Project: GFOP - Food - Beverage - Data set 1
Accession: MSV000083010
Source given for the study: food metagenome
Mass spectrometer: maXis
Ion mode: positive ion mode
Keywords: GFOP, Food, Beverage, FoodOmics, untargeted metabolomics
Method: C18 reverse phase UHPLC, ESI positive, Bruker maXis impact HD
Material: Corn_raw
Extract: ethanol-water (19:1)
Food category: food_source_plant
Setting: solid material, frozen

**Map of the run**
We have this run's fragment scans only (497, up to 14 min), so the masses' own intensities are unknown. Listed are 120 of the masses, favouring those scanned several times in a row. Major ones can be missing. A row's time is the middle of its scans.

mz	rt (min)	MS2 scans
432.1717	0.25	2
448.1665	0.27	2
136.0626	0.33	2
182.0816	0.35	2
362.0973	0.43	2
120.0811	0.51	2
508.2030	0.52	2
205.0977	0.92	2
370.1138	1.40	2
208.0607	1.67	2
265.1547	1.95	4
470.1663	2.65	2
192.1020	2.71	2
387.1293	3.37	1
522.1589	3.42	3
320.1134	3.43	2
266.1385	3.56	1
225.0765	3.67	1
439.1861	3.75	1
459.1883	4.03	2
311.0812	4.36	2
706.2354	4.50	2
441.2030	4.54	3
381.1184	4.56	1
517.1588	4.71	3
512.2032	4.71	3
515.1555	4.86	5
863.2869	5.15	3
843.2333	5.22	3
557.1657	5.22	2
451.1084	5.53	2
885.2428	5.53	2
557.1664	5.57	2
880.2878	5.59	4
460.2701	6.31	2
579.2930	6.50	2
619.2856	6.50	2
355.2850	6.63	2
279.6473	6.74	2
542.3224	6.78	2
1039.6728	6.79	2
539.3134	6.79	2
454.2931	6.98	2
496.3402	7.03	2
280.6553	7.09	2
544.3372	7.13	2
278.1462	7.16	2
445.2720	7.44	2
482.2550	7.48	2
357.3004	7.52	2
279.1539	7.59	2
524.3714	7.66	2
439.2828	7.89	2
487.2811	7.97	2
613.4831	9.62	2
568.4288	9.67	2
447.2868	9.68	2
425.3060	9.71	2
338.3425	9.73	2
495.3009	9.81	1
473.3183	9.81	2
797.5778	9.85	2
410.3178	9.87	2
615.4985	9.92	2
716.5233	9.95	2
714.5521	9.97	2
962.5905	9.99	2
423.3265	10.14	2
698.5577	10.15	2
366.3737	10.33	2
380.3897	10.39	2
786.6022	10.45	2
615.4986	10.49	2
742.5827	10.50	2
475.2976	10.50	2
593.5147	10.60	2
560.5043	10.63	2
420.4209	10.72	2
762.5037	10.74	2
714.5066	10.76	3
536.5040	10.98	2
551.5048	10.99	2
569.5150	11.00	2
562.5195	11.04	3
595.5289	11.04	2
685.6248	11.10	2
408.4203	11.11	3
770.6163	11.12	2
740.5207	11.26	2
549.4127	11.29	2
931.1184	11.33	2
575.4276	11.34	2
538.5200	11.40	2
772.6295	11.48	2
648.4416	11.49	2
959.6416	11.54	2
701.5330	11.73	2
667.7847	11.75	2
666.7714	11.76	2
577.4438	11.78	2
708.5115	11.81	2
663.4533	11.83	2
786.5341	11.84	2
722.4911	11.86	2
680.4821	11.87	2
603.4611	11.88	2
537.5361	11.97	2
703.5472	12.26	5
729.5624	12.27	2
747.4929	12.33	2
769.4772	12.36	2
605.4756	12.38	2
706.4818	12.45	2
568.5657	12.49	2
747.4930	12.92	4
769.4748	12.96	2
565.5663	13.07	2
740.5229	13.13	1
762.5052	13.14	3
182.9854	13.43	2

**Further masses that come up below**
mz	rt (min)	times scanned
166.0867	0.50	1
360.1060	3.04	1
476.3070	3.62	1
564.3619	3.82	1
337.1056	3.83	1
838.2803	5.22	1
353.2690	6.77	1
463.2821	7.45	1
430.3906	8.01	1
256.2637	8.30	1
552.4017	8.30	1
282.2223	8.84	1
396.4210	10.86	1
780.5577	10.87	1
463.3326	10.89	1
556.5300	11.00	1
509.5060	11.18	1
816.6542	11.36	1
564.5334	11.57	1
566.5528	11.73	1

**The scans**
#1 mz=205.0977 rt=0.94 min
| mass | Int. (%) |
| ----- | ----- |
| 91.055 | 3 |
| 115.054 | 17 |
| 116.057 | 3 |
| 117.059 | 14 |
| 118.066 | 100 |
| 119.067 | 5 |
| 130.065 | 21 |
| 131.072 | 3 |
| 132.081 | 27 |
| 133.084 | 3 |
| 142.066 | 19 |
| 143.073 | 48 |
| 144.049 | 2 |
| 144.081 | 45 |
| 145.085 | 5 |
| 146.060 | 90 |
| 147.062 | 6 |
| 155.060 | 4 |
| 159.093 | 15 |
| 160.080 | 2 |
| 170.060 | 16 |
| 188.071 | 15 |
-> [M+H]+, C11H12N2O2, NC(Cc1c[nH]c2ccccc12)C(=O)O, Tryptophan [level 2]. Belongs to Organoheterocyclic compounds > Indoles and derivatives.
Assigned peaks: m/z 188.071 C11H10NO2+; m/z 170.060 C11H8NO+; m/z 146.060 C9H8NO+; m/z 144.081 C10H10N+; m/z 143.073 C10H9N+•; m/z 142.066 C10H8N+; m/z 132.081 C9H10N+ from *Cc1c[nH]c2ccccc12; m/z 130.065 C9H8N+ indolylmethyl (quinolinium); m/z 118.066 C8H8N+ from *c1c[nH]c2ccccc12; m/z 115.054 C9H7+; m/z 91.055 C7H7+

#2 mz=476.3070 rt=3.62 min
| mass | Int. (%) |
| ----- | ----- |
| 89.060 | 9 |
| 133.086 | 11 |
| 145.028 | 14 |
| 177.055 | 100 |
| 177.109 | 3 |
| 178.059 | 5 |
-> Tentatively decaethylene glycol, OCCOCCOCCOCCOCCOCCOCCOCCOCCOCCO (C20H42O11, [M+NH4]+). Class: Organooxygen compounds.
Candidates for C20H42O11 [M+NH4]+, with the chance of each: decaethylene glycol, OCCOCCOCCOCCOCCOCCOCCOCCOCCOCCO: 0.68; other: 0.32
Assigned peaks: m/z 177.055 C10H9O3+; m/z 133.086 C6H13O3+; m/z 89.060 C4H9O2+

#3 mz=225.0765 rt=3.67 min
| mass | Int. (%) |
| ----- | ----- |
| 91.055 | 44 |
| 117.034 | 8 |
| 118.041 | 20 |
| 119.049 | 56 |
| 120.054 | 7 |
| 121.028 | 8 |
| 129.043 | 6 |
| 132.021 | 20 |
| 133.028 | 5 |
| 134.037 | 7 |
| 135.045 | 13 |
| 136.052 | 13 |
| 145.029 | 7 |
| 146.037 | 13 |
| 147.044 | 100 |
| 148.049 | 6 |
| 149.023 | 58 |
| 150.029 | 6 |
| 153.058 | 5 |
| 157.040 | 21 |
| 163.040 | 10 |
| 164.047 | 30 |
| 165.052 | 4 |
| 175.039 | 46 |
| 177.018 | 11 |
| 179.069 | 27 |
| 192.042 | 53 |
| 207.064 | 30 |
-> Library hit: Sinapic acid; C11H12O5; [M+H]+; COc1cc(C=CC(=O)O)cc(OC)c1O. Compound class: Cinnamic acids and derivatives.
Assigned peaks: m/z 192.042 C10H8O4+•; m/z 177.018 C9H5O4+; m/z 175.039 C10H7O3+; m/z 164.047 C9H8O3+•; m/z 163.040 C9H7O3+ caffeoyl acylium; m/z 149.023 C8H5O3+; m/z 147.044 C9H7O2+ coumaroyl acylium; m/z 146.037 C9H6O2+•; m/z 145.029 C9H5O2+; m/z 135.045 C8H7O2+; m/z 119.049 C8H7O+; m/z 118.041 C8H6O+•; m/z 117.034 C8H5O+; m/z 91.055 C7H7+ benzyl/tropylium

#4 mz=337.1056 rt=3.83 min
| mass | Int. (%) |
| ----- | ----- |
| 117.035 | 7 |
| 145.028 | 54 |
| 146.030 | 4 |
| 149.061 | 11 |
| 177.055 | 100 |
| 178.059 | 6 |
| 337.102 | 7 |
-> [M+Na]+ of C18H18O5; probably p-Hydroxyphenethyl trans-ferulate, COc1cc(C=CC(=O)OCCc2ccc(O)cc2)ccc1O or a near isomer.
Candidates for C18H18O5 [M+Na]+, with the chance of each: p-Hydroxyphenethyl trans-ferulate, COc1cc(C=CC(=O)OCCc2ccc(O)cc2)ccc1O: 0.11; other: 0.89
Assigned peaks: m/z 337.102 C18H18NaO5+ (precursor); m/z 177.055 C10H9O3+; m/z 149.061 C9H9O2+; m/z 145.028 C9H5O2+; m/z 117.035 C8H5O+

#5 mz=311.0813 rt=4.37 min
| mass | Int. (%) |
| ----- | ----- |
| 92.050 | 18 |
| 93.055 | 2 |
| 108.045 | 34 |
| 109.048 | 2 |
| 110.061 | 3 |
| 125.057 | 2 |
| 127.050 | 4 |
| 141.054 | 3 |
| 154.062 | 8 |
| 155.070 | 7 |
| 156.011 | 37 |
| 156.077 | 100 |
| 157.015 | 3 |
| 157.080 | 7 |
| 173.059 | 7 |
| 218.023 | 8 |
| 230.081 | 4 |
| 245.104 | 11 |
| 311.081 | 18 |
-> Likely Sulfadimethoxine, COc1cc(NS(=O)(=O)c2ccc(N)cc2)nc(OC)n1 (C12H14N4O4S, [M+H]+). Class: Benzene and substituted derivatives.
Candidates for C12H14N4O4S [M+H]+, with the chance of each: Sulfadimethoxine, COc1cc(NS(=O)(=O)c2ccc(N)cc2)nc(OC)n1: 0.79; sulphamoprine, COc1cc(OC)nc(NS(=O)(=O)c2ccc(N)cc2)n1: 0.09; Sulfadoxine, COc1ncnc(NS(=O)(=O)c2ccc(N)cc2)c1OC: 0.05; other: 0.07
Assigned peaks: m/z 311.081 C12H15N4O4S+ (precursor); m/z 245.104 C12H13N4O2+; m/z 218.023 C6H8N3O4S+ from *S(=O)(=O)Nc1cc(OC)nc(OC)n1; m/z 156.077 C6H10N3O2+ from *Nc1cc(OC)nc(OC)n1; m/z 156.011 C6H6NO2S+ from *S(=O)(=O)c1ccc(N)cc1; m/z 154.062 C6H8N3O2+ from *Nc1cc(OC)nc(OC)n1; m/z 108.045 C6H6NO+; m/z 92.050 C6H6N+ from *c1ccc(N)cc1

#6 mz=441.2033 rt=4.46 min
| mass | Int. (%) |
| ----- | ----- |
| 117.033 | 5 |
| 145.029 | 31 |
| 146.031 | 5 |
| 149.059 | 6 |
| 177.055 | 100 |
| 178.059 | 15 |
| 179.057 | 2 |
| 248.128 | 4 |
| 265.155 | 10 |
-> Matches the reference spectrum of Diferuloyl putrescine. Formula C24H28N2O6, ion [M+H]+, structure COc1cc(C=CC(=O)NCCCCNC(=O)C=Cc2ccc(O)c(OC)c2)ccc1O. Belongs to Phenols.
Assigned peaks: m/z 265.155 C14H21N2O3+ from *NCCCCNC(=O)C=Cc1ccc(O)c(OC)c1; m/z 248.128 C14H18NO3+ from *CCCCNC(=O)C=Cc1ccc(O)c(OC)c1; m/z 177.055 C10H9O3+ feruloyl acylium; m/z 145.029 C9H5O2+; m/z 117.033 C8H5O+

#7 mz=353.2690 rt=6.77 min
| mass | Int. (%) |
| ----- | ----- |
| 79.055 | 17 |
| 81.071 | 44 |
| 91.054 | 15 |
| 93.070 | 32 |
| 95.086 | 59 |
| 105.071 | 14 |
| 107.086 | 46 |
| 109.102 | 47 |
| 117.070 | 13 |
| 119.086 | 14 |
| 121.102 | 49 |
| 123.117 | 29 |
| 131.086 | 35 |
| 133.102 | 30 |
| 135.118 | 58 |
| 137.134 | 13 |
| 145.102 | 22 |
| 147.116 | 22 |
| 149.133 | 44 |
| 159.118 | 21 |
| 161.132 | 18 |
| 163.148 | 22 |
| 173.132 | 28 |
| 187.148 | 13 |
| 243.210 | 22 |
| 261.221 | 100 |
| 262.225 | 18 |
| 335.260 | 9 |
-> [M+H]+ of MG 18:3, C21H36O4.
Assigned peaks: m/z 335.260 C21H35O3+; m/z 261.221 C18H29O+; m/z 243.210 C18H27+; m/z 187.148 C14H19+; m/z 173.132 C13H17+; m/z 163.148 C12H19+; m/z 161.132 C12H17+; m/z 159.118 C12H15+; m/z 149.133 C11H17+; m/z 145.102 C11H13+; m/z 137.134 C10H17+; m/z 135.118 C10H15+; m/z 133.102 C10H13+; m/z 131.086 C10H11+; m/z 123.117 C9H15+; m/z 121.102 C9H13+; m/z 119.086 C9H11+; m/z 117.070 C9H9+; m/z 109.102 C8H13+; m/z 107.086 C8H11+; m/z 105.071 C8H9+; m/z 95.086 C7H11+; m/z 93.070 C7H9+; m/z 91.054 C7H7+; m/z 81.071 C6H9+; m/z 79.055 C6H7+

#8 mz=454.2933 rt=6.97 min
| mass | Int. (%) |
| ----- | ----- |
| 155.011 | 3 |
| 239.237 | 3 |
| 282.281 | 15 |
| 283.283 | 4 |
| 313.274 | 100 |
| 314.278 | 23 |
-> [M+H]+ of LPE 16:0, C21H44NO7P (rule-based lipid annotation).
Assigned peaks: m/z 313.274 C19H37O3+; m/z 282.281 C18H36NO+

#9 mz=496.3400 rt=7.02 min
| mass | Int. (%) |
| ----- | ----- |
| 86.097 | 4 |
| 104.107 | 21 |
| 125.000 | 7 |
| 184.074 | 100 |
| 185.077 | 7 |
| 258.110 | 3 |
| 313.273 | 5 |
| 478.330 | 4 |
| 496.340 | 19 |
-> Level 3: LPC 16:0 | C24H50NO7P | [M+H]+.
Assigned peaks: m/z 496.340 C24H51NO7P+ (precursor); m/z 478.330 C24H49NO6P+; m/z 313.273 C19H37O3+; m/z 184.074 C5H15NO4P+; m/z 125.000 C2H6O4P+; m/z 104.107 C5H14NO+; m/z 86.097 C5H12N+

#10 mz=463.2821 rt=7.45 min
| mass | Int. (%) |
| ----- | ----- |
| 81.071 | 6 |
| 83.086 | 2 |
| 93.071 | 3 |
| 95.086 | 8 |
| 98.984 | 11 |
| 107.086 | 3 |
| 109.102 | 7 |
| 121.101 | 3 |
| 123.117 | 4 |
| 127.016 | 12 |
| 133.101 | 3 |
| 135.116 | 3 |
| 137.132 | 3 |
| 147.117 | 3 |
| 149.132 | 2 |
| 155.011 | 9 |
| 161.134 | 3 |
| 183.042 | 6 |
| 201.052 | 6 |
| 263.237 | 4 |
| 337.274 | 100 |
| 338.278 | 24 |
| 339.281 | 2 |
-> [M+H]+ of C23H43O7P; a weak lead is CCCCCC=CCC=CCCCCCCCC(=O)OCC(O)COP(=O)(O)OCC or something close to it. Class: Glycerophospholipids.
Candidates for C23H43O7P [M+H]+, with the chance of each: CCCCCC=CCC=CCCCCCCCC(=O)OCC(O)COP(=O)(O)OCC: 0.41; CCCCCC=CCC=CCCCCCCCC(=O)OC(CO)COP(=O)(O)OCC (in silico): 0.05; other: 0.54
Assigned peaks: m/z 337.274 C21H37O3+; m/z 263.237 C18H31O+; m/z 201.052 C5H14O6P+; m/z 183.042 C5H12O5P+; m/z 155.011 C3H8O5P+; m/z 127.016 C2H8O4P+; m/z 123.117 C9H15+; m/z 109.102 C8H13+; m/z 98.984 H4O4P+; m/z 95.086 C7H11+; m/z 81.071 C6H9+

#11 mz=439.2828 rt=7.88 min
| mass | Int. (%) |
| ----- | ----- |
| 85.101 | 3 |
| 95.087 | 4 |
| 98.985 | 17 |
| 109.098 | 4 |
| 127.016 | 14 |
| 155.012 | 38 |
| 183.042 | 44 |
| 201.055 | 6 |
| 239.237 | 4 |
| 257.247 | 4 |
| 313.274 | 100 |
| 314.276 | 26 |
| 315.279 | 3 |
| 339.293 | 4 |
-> [M+H]+ of C21H43O7P; a weak lead is CCCCCCCCCCCCCCCC(=O)OCC(O)COP(=O)(O)OCC or something close to it. Class: Glycerophospholipids.
Assigned peaks: m/z 313.274 C19H37O3+; m/z 183.042 C5H12O5P+; m/z 155.012 C3H8O5P+; m/z 127.016 C2H8O4P+; m/z 98.985 H4O4P+; m/z 95.087 C7H11+

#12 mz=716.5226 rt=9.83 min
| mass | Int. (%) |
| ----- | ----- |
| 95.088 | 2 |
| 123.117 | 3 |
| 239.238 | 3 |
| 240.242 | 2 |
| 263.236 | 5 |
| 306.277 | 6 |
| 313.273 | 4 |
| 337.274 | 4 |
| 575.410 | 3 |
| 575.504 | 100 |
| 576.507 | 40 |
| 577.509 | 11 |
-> PE 34:2, C39H74NO8P, [M+H]+; phosphatidylethanolamine by its class-specific fragments.
Assigned peaks: m/z 575.504 C37H67O4+; m/z 263.236 C18H31O+

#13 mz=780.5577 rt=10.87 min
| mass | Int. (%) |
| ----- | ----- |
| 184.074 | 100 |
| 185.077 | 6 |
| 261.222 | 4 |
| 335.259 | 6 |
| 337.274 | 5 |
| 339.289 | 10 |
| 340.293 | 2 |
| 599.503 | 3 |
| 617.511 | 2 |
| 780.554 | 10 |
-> PC 36:5, C44H78NO8P, [M+H]+; phosphatidylcholine by its class-specific fragments.
Assigned peaks: m/z 780.554 C44H79NO8P+ (precursor); m/z 339.289 C21H39O3+; m/z 337.274 C21H37O3+; m/z 335.259 C21H35O3+; m/z 184.074 C5H15NO4P+

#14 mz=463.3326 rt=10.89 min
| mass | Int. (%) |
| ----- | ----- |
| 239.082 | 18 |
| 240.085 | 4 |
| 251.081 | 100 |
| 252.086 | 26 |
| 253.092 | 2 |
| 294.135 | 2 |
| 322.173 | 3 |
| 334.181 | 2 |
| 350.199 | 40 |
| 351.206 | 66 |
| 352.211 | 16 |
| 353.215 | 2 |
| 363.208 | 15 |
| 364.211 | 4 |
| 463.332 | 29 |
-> [M+H]+ of C30H42N2O2; a weak lead is 1,4-bis(octylamino)anthracene-9,10-dione, CCCCCCCCNc1ccc(NCCCCCCCC)c2c1C(=O)c1ccccc1C2=O or something close to it. Class: Anthracenes.
Candidates for C30H42N2O2 [M+H]+, with the chance of each: 1,4-bis(octylamino)anthracene-9,10-dione, CCCCCCCCNc1ccc(NCCCCCCCC)c2c1C(=O)c1ccccc1C2=O: 0.26; 1,4-bis(2-ethylhexylamino)anthracene-9,10-dione, CCCCC(CC)CNc1ccc(NCC(CC)CCCC)c2c1C(=O)c1ccccc1C2=O: 0.26; other: 0.48
Assigned peaks: m/z 463.332 C30H43N2O2+ (precursor); m/z 363.208 C23H27N2O2+; m/z 351.206 C22H27N2O2+; m/z 350.199 C22H26N2O2+•; m/z 251.081 C15H11N2O2+; m/z 239.082 C14H11N2O2+

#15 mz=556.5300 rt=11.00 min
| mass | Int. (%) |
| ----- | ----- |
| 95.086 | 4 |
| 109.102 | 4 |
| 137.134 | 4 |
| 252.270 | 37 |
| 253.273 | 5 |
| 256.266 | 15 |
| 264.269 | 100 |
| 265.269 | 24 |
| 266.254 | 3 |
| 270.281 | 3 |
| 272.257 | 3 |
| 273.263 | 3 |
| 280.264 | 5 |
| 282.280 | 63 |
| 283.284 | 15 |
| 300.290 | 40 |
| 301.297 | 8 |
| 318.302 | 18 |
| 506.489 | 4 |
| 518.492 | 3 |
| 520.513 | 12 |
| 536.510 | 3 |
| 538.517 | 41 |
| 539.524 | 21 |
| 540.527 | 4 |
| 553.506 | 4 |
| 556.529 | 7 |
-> A weak lead: Cer 34:0;O3, C34H69NO4, [M+H]+.
Assigned peaks: m/z 556.529 C34H70NO4+ (precursor); m/z 318.302 C18H40NO3+; m/z 300.290 C18H38NO2+; m/z 282.280 C18H36NO+; m/z 280.264 C18H34NO+; m/z 264.269 C18H34N+; m/z 252.270 C17H34N+; m/z 109.102 C8H13+

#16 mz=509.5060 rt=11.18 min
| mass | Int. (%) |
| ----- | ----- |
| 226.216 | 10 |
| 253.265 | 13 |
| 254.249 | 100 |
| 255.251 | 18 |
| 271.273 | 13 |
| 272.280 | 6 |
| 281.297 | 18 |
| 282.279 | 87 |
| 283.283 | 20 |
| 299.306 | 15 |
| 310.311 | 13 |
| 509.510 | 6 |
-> [M+H]+ of C32H64N2O2; a weak lead is N-[2-(tetradecanoylamino)ethyl]hexadecanamide, CCCCCCCCCCCCCCCC(=O)NCCNC(=O)CCCCCCCCCCCCC or something close to it. Class: Fatty Acyls.
Assigned peaks: m/z 509.510 C32H65N2O2+ (precursor); m/z 310.311 C20H40NO+; m/z 299.306 C18H39N2O+; m/z 282.279 C18H36NO+; m/z 281.297 C18H37N2+; m/z 254.249 C16H32NO+; m/z 253.265 C16H33N2+; m/z 226.216 C14H28NO+

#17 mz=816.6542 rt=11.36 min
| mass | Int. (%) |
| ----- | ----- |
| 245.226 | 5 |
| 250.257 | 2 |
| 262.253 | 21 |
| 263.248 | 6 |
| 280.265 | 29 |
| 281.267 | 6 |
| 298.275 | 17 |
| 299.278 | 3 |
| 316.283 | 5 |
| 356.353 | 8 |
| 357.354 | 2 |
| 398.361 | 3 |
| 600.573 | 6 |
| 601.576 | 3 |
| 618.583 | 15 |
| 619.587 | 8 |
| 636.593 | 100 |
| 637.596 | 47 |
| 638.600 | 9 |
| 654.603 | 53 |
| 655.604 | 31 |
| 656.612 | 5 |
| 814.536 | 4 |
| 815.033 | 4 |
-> A weak lead: HexCer 40:1;O4, C46H89NO10, [M+H]+.
Assigned peaks: m/z 655.604 C44H79O3+; m/z 654.603 C40H80NO5+; m/z 636.593 C40H78NO4+; m/z 618.583 C40H76NO3+; m/z 356.353 C22H46NO2+; m/z 298.275 C18H36NO2+; m/z 280.265 C18H34NO+; m/z 262.253 C18H32N+; m/z 245.226 C18H29+

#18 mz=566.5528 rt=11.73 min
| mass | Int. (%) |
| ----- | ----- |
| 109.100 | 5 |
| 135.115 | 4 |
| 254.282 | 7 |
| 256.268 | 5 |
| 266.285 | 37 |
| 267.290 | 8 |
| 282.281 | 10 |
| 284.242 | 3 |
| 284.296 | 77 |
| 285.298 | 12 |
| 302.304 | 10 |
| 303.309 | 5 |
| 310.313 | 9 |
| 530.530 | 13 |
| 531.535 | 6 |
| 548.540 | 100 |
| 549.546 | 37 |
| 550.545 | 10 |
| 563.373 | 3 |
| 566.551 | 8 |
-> Lipid Cer 36:1;O2 (C36H71NO3, [M+H]+), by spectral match. Only the total of carbons and double bonds is known. Belongs to ceramide.
Assigned peaks: m/z 566.551 C36H72NO3+ (precursor); m/z 548.540 C36H70NO2+; m/z 530.530 C36H68NO+; m/z 284.296 C18H38NO+; m/z 282.281 C18H36NO+; m/z 266.285 C18H36N+

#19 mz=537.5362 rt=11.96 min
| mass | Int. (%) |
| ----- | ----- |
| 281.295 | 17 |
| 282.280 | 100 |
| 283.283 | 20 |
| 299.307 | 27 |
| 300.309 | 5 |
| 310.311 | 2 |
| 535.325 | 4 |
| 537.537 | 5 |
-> [M+H]+ of C34H68N2O2; a weak lead is N-[2-(hexadecanoylamino)ethyl]hexadecanamide, CCCCCCCCCCCCCCCC(=O)NCCNC(=O)CCCCCCCCCCCCCCC or something close to it. Class: Fatty Acyls.
Assigned peaks: m/z 537.537 C34H69N2O2+ (precursor); m/z 299.307 C18H39N2O+; m/z 282.280 C18H36NO+; m/z 281.295 C18H37N2+

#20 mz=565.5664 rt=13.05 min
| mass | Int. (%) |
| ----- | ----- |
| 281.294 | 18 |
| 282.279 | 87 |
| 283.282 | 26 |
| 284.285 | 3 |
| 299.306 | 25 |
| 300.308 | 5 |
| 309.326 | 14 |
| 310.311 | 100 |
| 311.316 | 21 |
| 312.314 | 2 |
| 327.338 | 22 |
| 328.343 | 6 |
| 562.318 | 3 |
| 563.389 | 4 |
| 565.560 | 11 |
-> [M+H]+ of C36H72N2O2; a weak lead is N-[2-(hexadecanoylamino)ethyl]octadecanamide, CCCCCCCCCCCCCCCCCC(=O)NCCNC(=O)CCCCCCCCCCCCCCC or something close to it. Class: Fatty Acyls.
Assigned peaks: m/z 327.338 C20H43N2O+; m/z 310.311 C20H40NO+; m/z 309.326 C20H41N2+; m/z 299.306 C18H39N2O+; m/z 282.279 C18H36NO+

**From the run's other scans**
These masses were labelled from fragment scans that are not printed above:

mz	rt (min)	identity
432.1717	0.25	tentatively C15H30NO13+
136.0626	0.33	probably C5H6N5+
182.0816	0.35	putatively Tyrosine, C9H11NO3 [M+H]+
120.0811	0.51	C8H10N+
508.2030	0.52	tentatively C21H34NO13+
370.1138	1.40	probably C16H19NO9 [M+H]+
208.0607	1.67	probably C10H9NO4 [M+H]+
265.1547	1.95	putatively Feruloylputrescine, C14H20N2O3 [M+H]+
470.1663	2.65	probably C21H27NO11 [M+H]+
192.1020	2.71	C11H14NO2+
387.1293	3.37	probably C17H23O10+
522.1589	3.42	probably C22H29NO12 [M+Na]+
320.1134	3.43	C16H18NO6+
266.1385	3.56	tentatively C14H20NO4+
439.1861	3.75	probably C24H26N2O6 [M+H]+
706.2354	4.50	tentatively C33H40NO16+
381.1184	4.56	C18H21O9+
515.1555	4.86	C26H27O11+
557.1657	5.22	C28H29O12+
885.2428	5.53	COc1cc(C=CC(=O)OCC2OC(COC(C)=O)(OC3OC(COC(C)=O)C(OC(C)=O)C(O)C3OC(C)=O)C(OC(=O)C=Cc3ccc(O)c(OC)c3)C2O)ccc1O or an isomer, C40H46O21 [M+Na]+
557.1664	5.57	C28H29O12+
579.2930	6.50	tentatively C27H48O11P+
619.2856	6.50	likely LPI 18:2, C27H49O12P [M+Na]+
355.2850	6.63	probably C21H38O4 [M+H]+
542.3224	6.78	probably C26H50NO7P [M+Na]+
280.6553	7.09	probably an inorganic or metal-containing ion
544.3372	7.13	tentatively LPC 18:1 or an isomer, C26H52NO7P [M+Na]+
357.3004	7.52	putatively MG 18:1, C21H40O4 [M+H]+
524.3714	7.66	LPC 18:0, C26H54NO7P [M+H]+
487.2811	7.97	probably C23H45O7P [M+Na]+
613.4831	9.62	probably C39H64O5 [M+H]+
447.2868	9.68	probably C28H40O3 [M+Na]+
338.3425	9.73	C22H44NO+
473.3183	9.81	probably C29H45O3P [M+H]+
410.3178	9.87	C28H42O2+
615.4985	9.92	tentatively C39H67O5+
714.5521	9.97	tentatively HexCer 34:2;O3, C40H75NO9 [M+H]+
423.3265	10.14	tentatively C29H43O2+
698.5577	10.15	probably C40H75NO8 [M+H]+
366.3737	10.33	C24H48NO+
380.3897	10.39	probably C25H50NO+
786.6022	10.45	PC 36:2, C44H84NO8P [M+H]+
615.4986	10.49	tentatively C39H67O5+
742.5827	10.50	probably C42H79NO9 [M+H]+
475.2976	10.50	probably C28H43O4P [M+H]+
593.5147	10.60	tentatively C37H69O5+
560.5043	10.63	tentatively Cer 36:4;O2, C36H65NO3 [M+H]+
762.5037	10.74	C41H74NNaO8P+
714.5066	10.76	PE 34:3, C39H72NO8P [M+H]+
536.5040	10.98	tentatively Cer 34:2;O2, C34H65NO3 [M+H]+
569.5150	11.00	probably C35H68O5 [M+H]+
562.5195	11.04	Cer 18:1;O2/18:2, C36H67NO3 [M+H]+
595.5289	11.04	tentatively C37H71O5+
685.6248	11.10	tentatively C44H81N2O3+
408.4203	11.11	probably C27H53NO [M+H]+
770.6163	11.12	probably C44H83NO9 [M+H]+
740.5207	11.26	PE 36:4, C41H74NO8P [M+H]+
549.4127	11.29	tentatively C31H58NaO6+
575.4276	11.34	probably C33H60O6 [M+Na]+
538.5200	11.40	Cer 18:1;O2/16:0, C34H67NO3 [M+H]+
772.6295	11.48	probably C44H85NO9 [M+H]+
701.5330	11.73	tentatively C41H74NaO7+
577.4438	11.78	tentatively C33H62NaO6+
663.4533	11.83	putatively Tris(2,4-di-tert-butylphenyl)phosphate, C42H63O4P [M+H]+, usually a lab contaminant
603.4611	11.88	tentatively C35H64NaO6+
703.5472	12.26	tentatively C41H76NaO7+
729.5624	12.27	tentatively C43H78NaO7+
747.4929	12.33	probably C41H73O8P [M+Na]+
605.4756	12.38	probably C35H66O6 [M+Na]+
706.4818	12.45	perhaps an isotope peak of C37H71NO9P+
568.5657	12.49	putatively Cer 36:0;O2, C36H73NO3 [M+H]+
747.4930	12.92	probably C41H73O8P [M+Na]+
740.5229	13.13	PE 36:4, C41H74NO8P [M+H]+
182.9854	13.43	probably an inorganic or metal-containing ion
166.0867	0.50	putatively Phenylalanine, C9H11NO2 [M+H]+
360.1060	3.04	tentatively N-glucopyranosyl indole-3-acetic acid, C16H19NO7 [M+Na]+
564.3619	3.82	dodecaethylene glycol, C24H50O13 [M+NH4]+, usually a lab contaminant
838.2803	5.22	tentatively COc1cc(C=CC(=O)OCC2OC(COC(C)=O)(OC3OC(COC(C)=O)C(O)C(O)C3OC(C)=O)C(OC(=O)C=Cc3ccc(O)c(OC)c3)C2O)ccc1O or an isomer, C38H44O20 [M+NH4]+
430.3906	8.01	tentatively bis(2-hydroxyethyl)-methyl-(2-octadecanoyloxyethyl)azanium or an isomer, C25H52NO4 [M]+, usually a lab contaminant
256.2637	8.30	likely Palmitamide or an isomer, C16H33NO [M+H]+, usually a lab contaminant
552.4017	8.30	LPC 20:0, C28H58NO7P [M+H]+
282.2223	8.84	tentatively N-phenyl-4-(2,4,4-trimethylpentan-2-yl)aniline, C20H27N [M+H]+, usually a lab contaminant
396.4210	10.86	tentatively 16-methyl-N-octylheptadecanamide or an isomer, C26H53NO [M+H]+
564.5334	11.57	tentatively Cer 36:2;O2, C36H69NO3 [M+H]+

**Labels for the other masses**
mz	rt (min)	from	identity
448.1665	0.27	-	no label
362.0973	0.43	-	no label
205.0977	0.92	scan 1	putatively Tryptophan, C11H12N2O2 [M+H]+
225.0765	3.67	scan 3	putatively Sinapic acid, C11H12O5 [M+H]+
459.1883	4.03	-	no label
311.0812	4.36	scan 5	likely Sulfadimethoxine, C12H14N4O4S [M+H]+, often an added standard
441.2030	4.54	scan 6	putatively Diferuloyl putrescine, C24H28N2O6 [M+H]+
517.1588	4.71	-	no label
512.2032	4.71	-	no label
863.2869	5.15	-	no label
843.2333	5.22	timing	probably [M+Na]+ of the molecule that gives 838.2803 (C38H44O20)
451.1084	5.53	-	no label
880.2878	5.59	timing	probably [M+NH4]+ of the molecule that gives 885.2428 (C40H46O21)
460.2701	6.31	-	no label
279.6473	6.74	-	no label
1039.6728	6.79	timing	probably [2M+H]+ of the molecule that gives 542.3224 (C26H50NO7P)
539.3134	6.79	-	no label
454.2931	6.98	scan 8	LPE 16:0, C21H44NO7P [M+H]+
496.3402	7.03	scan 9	LPC 16:0, C24H50NO7P [M+H]+
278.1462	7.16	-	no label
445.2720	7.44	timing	probably [M+H-H2O]+ of the molecule that gives 463.2821 (tentatively CCCCCC=CCC=CCCCCCCCC(=O)OCC(O)COP(=O)(O)OCC or an isomer)
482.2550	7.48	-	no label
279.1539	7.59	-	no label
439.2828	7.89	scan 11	tentatively CCCCCCCCCCCCCCCC(=O)OCC(O)COP(=O)(O)OCC or an isomer, C21H43O7P [M+H]+
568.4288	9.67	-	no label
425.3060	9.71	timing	probably [M+H]+ of the molecule that gives 447.2868 (C28H40O3)
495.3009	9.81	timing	probably [M+Na]+ of the molecule that gives 473.3183 (C29H45O3P)
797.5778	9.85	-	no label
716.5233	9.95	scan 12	PE 34:2, C39H74NO8P [M+H]+
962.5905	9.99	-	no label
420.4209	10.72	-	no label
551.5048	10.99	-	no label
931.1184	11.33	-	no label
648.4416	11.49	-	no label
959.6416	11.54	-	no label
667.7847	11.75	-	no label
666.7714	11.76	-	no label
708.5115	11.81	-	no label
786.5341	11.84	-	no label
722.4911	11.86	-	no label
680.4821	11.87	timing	probably [M+NH4]+ of the molecule that gives 663.4533 (putatively Tris(2,4-di-tert-butylphenyl)phosphate), usually a lab contaminant
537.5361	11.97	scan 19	tentatively N-[2-(hexadecanoylamino)ethyl]hexadecanamide or an isomer, C34H68N2O2 [M+H]+, usually a lab contaminant
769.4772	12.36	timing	probably [M+2Na-H]+ of the molecule that gives 747.4929 (C41H73O8P)
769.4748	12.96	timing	probably [M+2Na-H]+ of the molecule that gives 747.4930 (C41H73O8P)
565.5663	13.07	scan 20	tentatively N-[2-(hexadecanoylamino)ethyl]octadecanamide or an isomer, C36H72N2O2 [M+H]+, usually a lab contaminant
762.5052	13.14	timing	probably [M+Na]+ of the molecule that gives 740.5229 (PE 36:4)
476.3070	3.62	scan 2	tentatively decaethylene glycol, C20H42O11 [M+NH4]+, usually a lab contaminant
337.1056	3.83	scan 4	likely p-Hydroxyphenethyl trans-ferulate or an isomer, C18H18O5 [M+Na]+
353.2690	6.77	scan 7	MG 18:3, C21H36O4 [M+H]+
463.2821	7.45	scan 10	tentatively CCCCCC=CCC=CCCCCCCCC(=O)OCC(O)COP(=O)(O)OCC or an isomer, C23H43O7P [M+H]+
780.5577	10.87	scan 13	PC 36:5, C44H78NO8P [M+H]+
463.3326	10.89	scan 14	tentatively 1,4-bis(octylamino)anthracene-9,10-dione or an isomer, C30H42N2O2 [M+H]+, usually a lab contaminant
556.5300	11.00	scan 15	tentatively Cer 34:0;O3, C34H69NO4 [M+H]+
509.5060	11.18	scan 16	tentatively N-[2-(tetradecanoylamino)ethyl]hexadecanamide or an isomer, C32H64N2O2 [M+H]+, usually a lab contaminant
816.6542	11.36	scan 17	tentatively HexCer 40:1;O4, C46H89NO10 [M+H]+
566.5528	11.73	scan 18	putatively Cer 36:1;O2, C36H71NO3 [M+H]+

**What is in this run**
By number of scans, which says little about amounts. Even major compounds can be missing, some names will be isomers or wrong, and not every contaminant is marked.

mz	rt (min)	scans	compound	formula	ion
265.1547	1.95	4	putatively Feruloylputrescine	C14H20N2O3	[M+H]+
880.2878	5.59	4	COc1cc(C=CC(=O)OCC2OC(COC(C)=O)(OC3OC(COC(C)=O)C(OC(C)=O)C(O)C3OC(C)=O)C(OC(=O)C=Cc3ccc(O)c(OC)c3)C2O)ccc1O or an isomer	C40H46O21	probably [M+NH4]+
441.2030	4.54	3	putatively Diferuloyl putrescine	C24H28N2O6	[M+H]+
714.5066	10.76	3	PE 34:3	C39H72NO8P	[M+H]+
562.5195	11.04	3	Cer 18:1;O2/18:2	C36H67NO3	[M+H]+
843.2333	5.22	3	tentatively COc1cc(C=CC(=O)OCC2OC(COC(C)=O)(OC3OC(COC(C)=O)C(O)C(O)C3OC(C)=O)C(OC(=O)C=Cc3ccc(O)c(OC)c3)C2O)ccc1O or an isomer	C38H44O20	probably [M+Na]+
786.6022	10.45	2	PC 36:2	C44H84NO8P	[M+H]+
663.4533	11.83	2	putatively Tris(2,4-di-tert-butylphenyl)phosphate, usually a lab contaminant	C42H63O4P	[M+H]+
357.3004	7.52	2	putatively MG 18:1	C21H40O4	[M+H]+
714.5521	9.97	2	tentatively HexCer 34:2;O3	C40H75NO9	[M+H]+
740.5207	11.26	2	PE 36:4	C41H74NO8P	[M+H]+
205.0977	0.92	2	putatively Tryptophan	C11H12N2O2	[M+H]+
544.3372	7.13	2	tentatively LPC 18:1 or an isomer	C26H52NO7P	[M+Na]+
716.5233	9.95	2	PE 34:2	C39H74NO8P	[M+H]+
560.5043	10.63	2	tentatively Cer 36:4;O2	C36H65NO3	[M+H]+
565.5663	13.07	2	tentatively N-[2-(hexadecanoylamino)ethyl]octadecanamide or an isomer, usually a lab contaminant	C36H72N2O2	[M+H]+
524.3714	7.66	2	LPC 18:0	C26H54NO7P	[M+H]+
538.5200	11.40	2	Cer 18:1;O2/16:0	C34H67NO3	[M+H]+
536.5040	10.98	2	tentatively Cer 34:2;O2	C34H65NO3	[M+H]+
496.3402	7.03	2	LPC 16:0	C24H50NO7P	[M+H]+
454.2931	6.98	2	LPE 16:0	C21H44NO7P	[M+H]+
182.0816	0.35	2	putatively Tyrosine	C9H11NO3	[M+H]+
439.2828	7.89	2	tentatively CCCCCCCCCCCCCCCC(=O)OCC(O)COP(=O)(O)OCC or an isomer	C21H43O7P	[M+H]+
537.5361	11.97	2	tentatively N-[2-(hexadecanoylamino)ethyl]hexadecanamide or an isomer, usually a lab contaminant	C34H68N2O2	[M+H]+
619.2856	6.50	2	likely LPI 18:2	C27H49O12P	[M+Na]+
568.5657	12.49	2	putatively Cer 36:0;O2	C36H73NO3	[M+H]+
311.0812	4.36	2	likely Sulfadimethoxine, often an added standard	C12H14N4O4S	[M+H]+
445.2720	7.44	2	tentatively CCCCCC=CCC=CCCCCCCCC(=O)OCC(O)COP(=O)(O)OCC or an isomer	C23H43O7P	probably [M+H-H2O]+
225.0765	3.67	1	putatively Sinapic acid	C11H12O5	[M+H]+
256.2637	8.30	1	likely Palmitamide or an isomer, usually a lab contaminant	C16H33NO	[M+H]+
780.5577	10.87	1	PC 36:5	C44H78NO8P	[M+H]+
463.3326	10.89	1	tentatively 1,4-bis(octylamino)anthracene-9,10-dione or an isomer, usually a lab contaminant	C30H42N2O2	[M+H]+
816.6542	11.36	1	tentatively HexCer 40:1;O4	C46H89NO10	[M+H]+
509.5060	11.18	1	tentatively N-[2-(tetradecanoylamino)ethyl]hexadecanamide or an isomer, usually a lab contaminant	C32H64N2O2	[M+H]+
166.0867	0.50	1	putatively Phenylalanine	C9H11NO2	[M+H]+
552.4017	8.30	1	LPC 20:0	C28H58NO7P	[M+H]+
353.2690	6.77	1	MG 18:3	C21H36O4	[M+H]+
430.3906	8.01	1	tentatively bis(2-hydroxyethyl)-methyl-(2-octadecanoyloxyethyl)azanium or an isomer, usually a lab contaminant	C25H52NO4	[M]+
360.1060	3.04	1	tentatively N-glucopyranosyl indole-3-acetic acid	C16H19NO7	[M+Na]+
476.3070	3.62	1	tentatively decaethylene glycol, usually a lab contaminant	C20H42O11	[M+NH4]+
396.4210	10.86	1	tentatively 16-methyl-N-octylheptadecanamide or an isomer	C26H53NO	[M+H]+
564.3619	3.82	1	dodecaethylene glycol, usually a lab contaminant	C24H50O13	[M+NH4]+
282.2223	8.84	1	tentatively N-phenyl-4-(2,4,4-trimethylpentan-2-yl)aniline, usually a lab contaminant	C20H27N	[M+H]+
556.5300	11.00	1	tentatively Cer 34:0;O3	C34H69NO4	[M+H]+
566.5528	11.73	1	putatively Cer 36:1;O2	C36H71NO3	[M+H]+
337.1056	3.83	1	likely p-Hydroxyphenethyl trans-ferulate or an isomer	C18H18O5	[M+Na]+
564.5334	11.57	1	tentatively Cer 36:2;O2	C36H69NO3	[M+H]+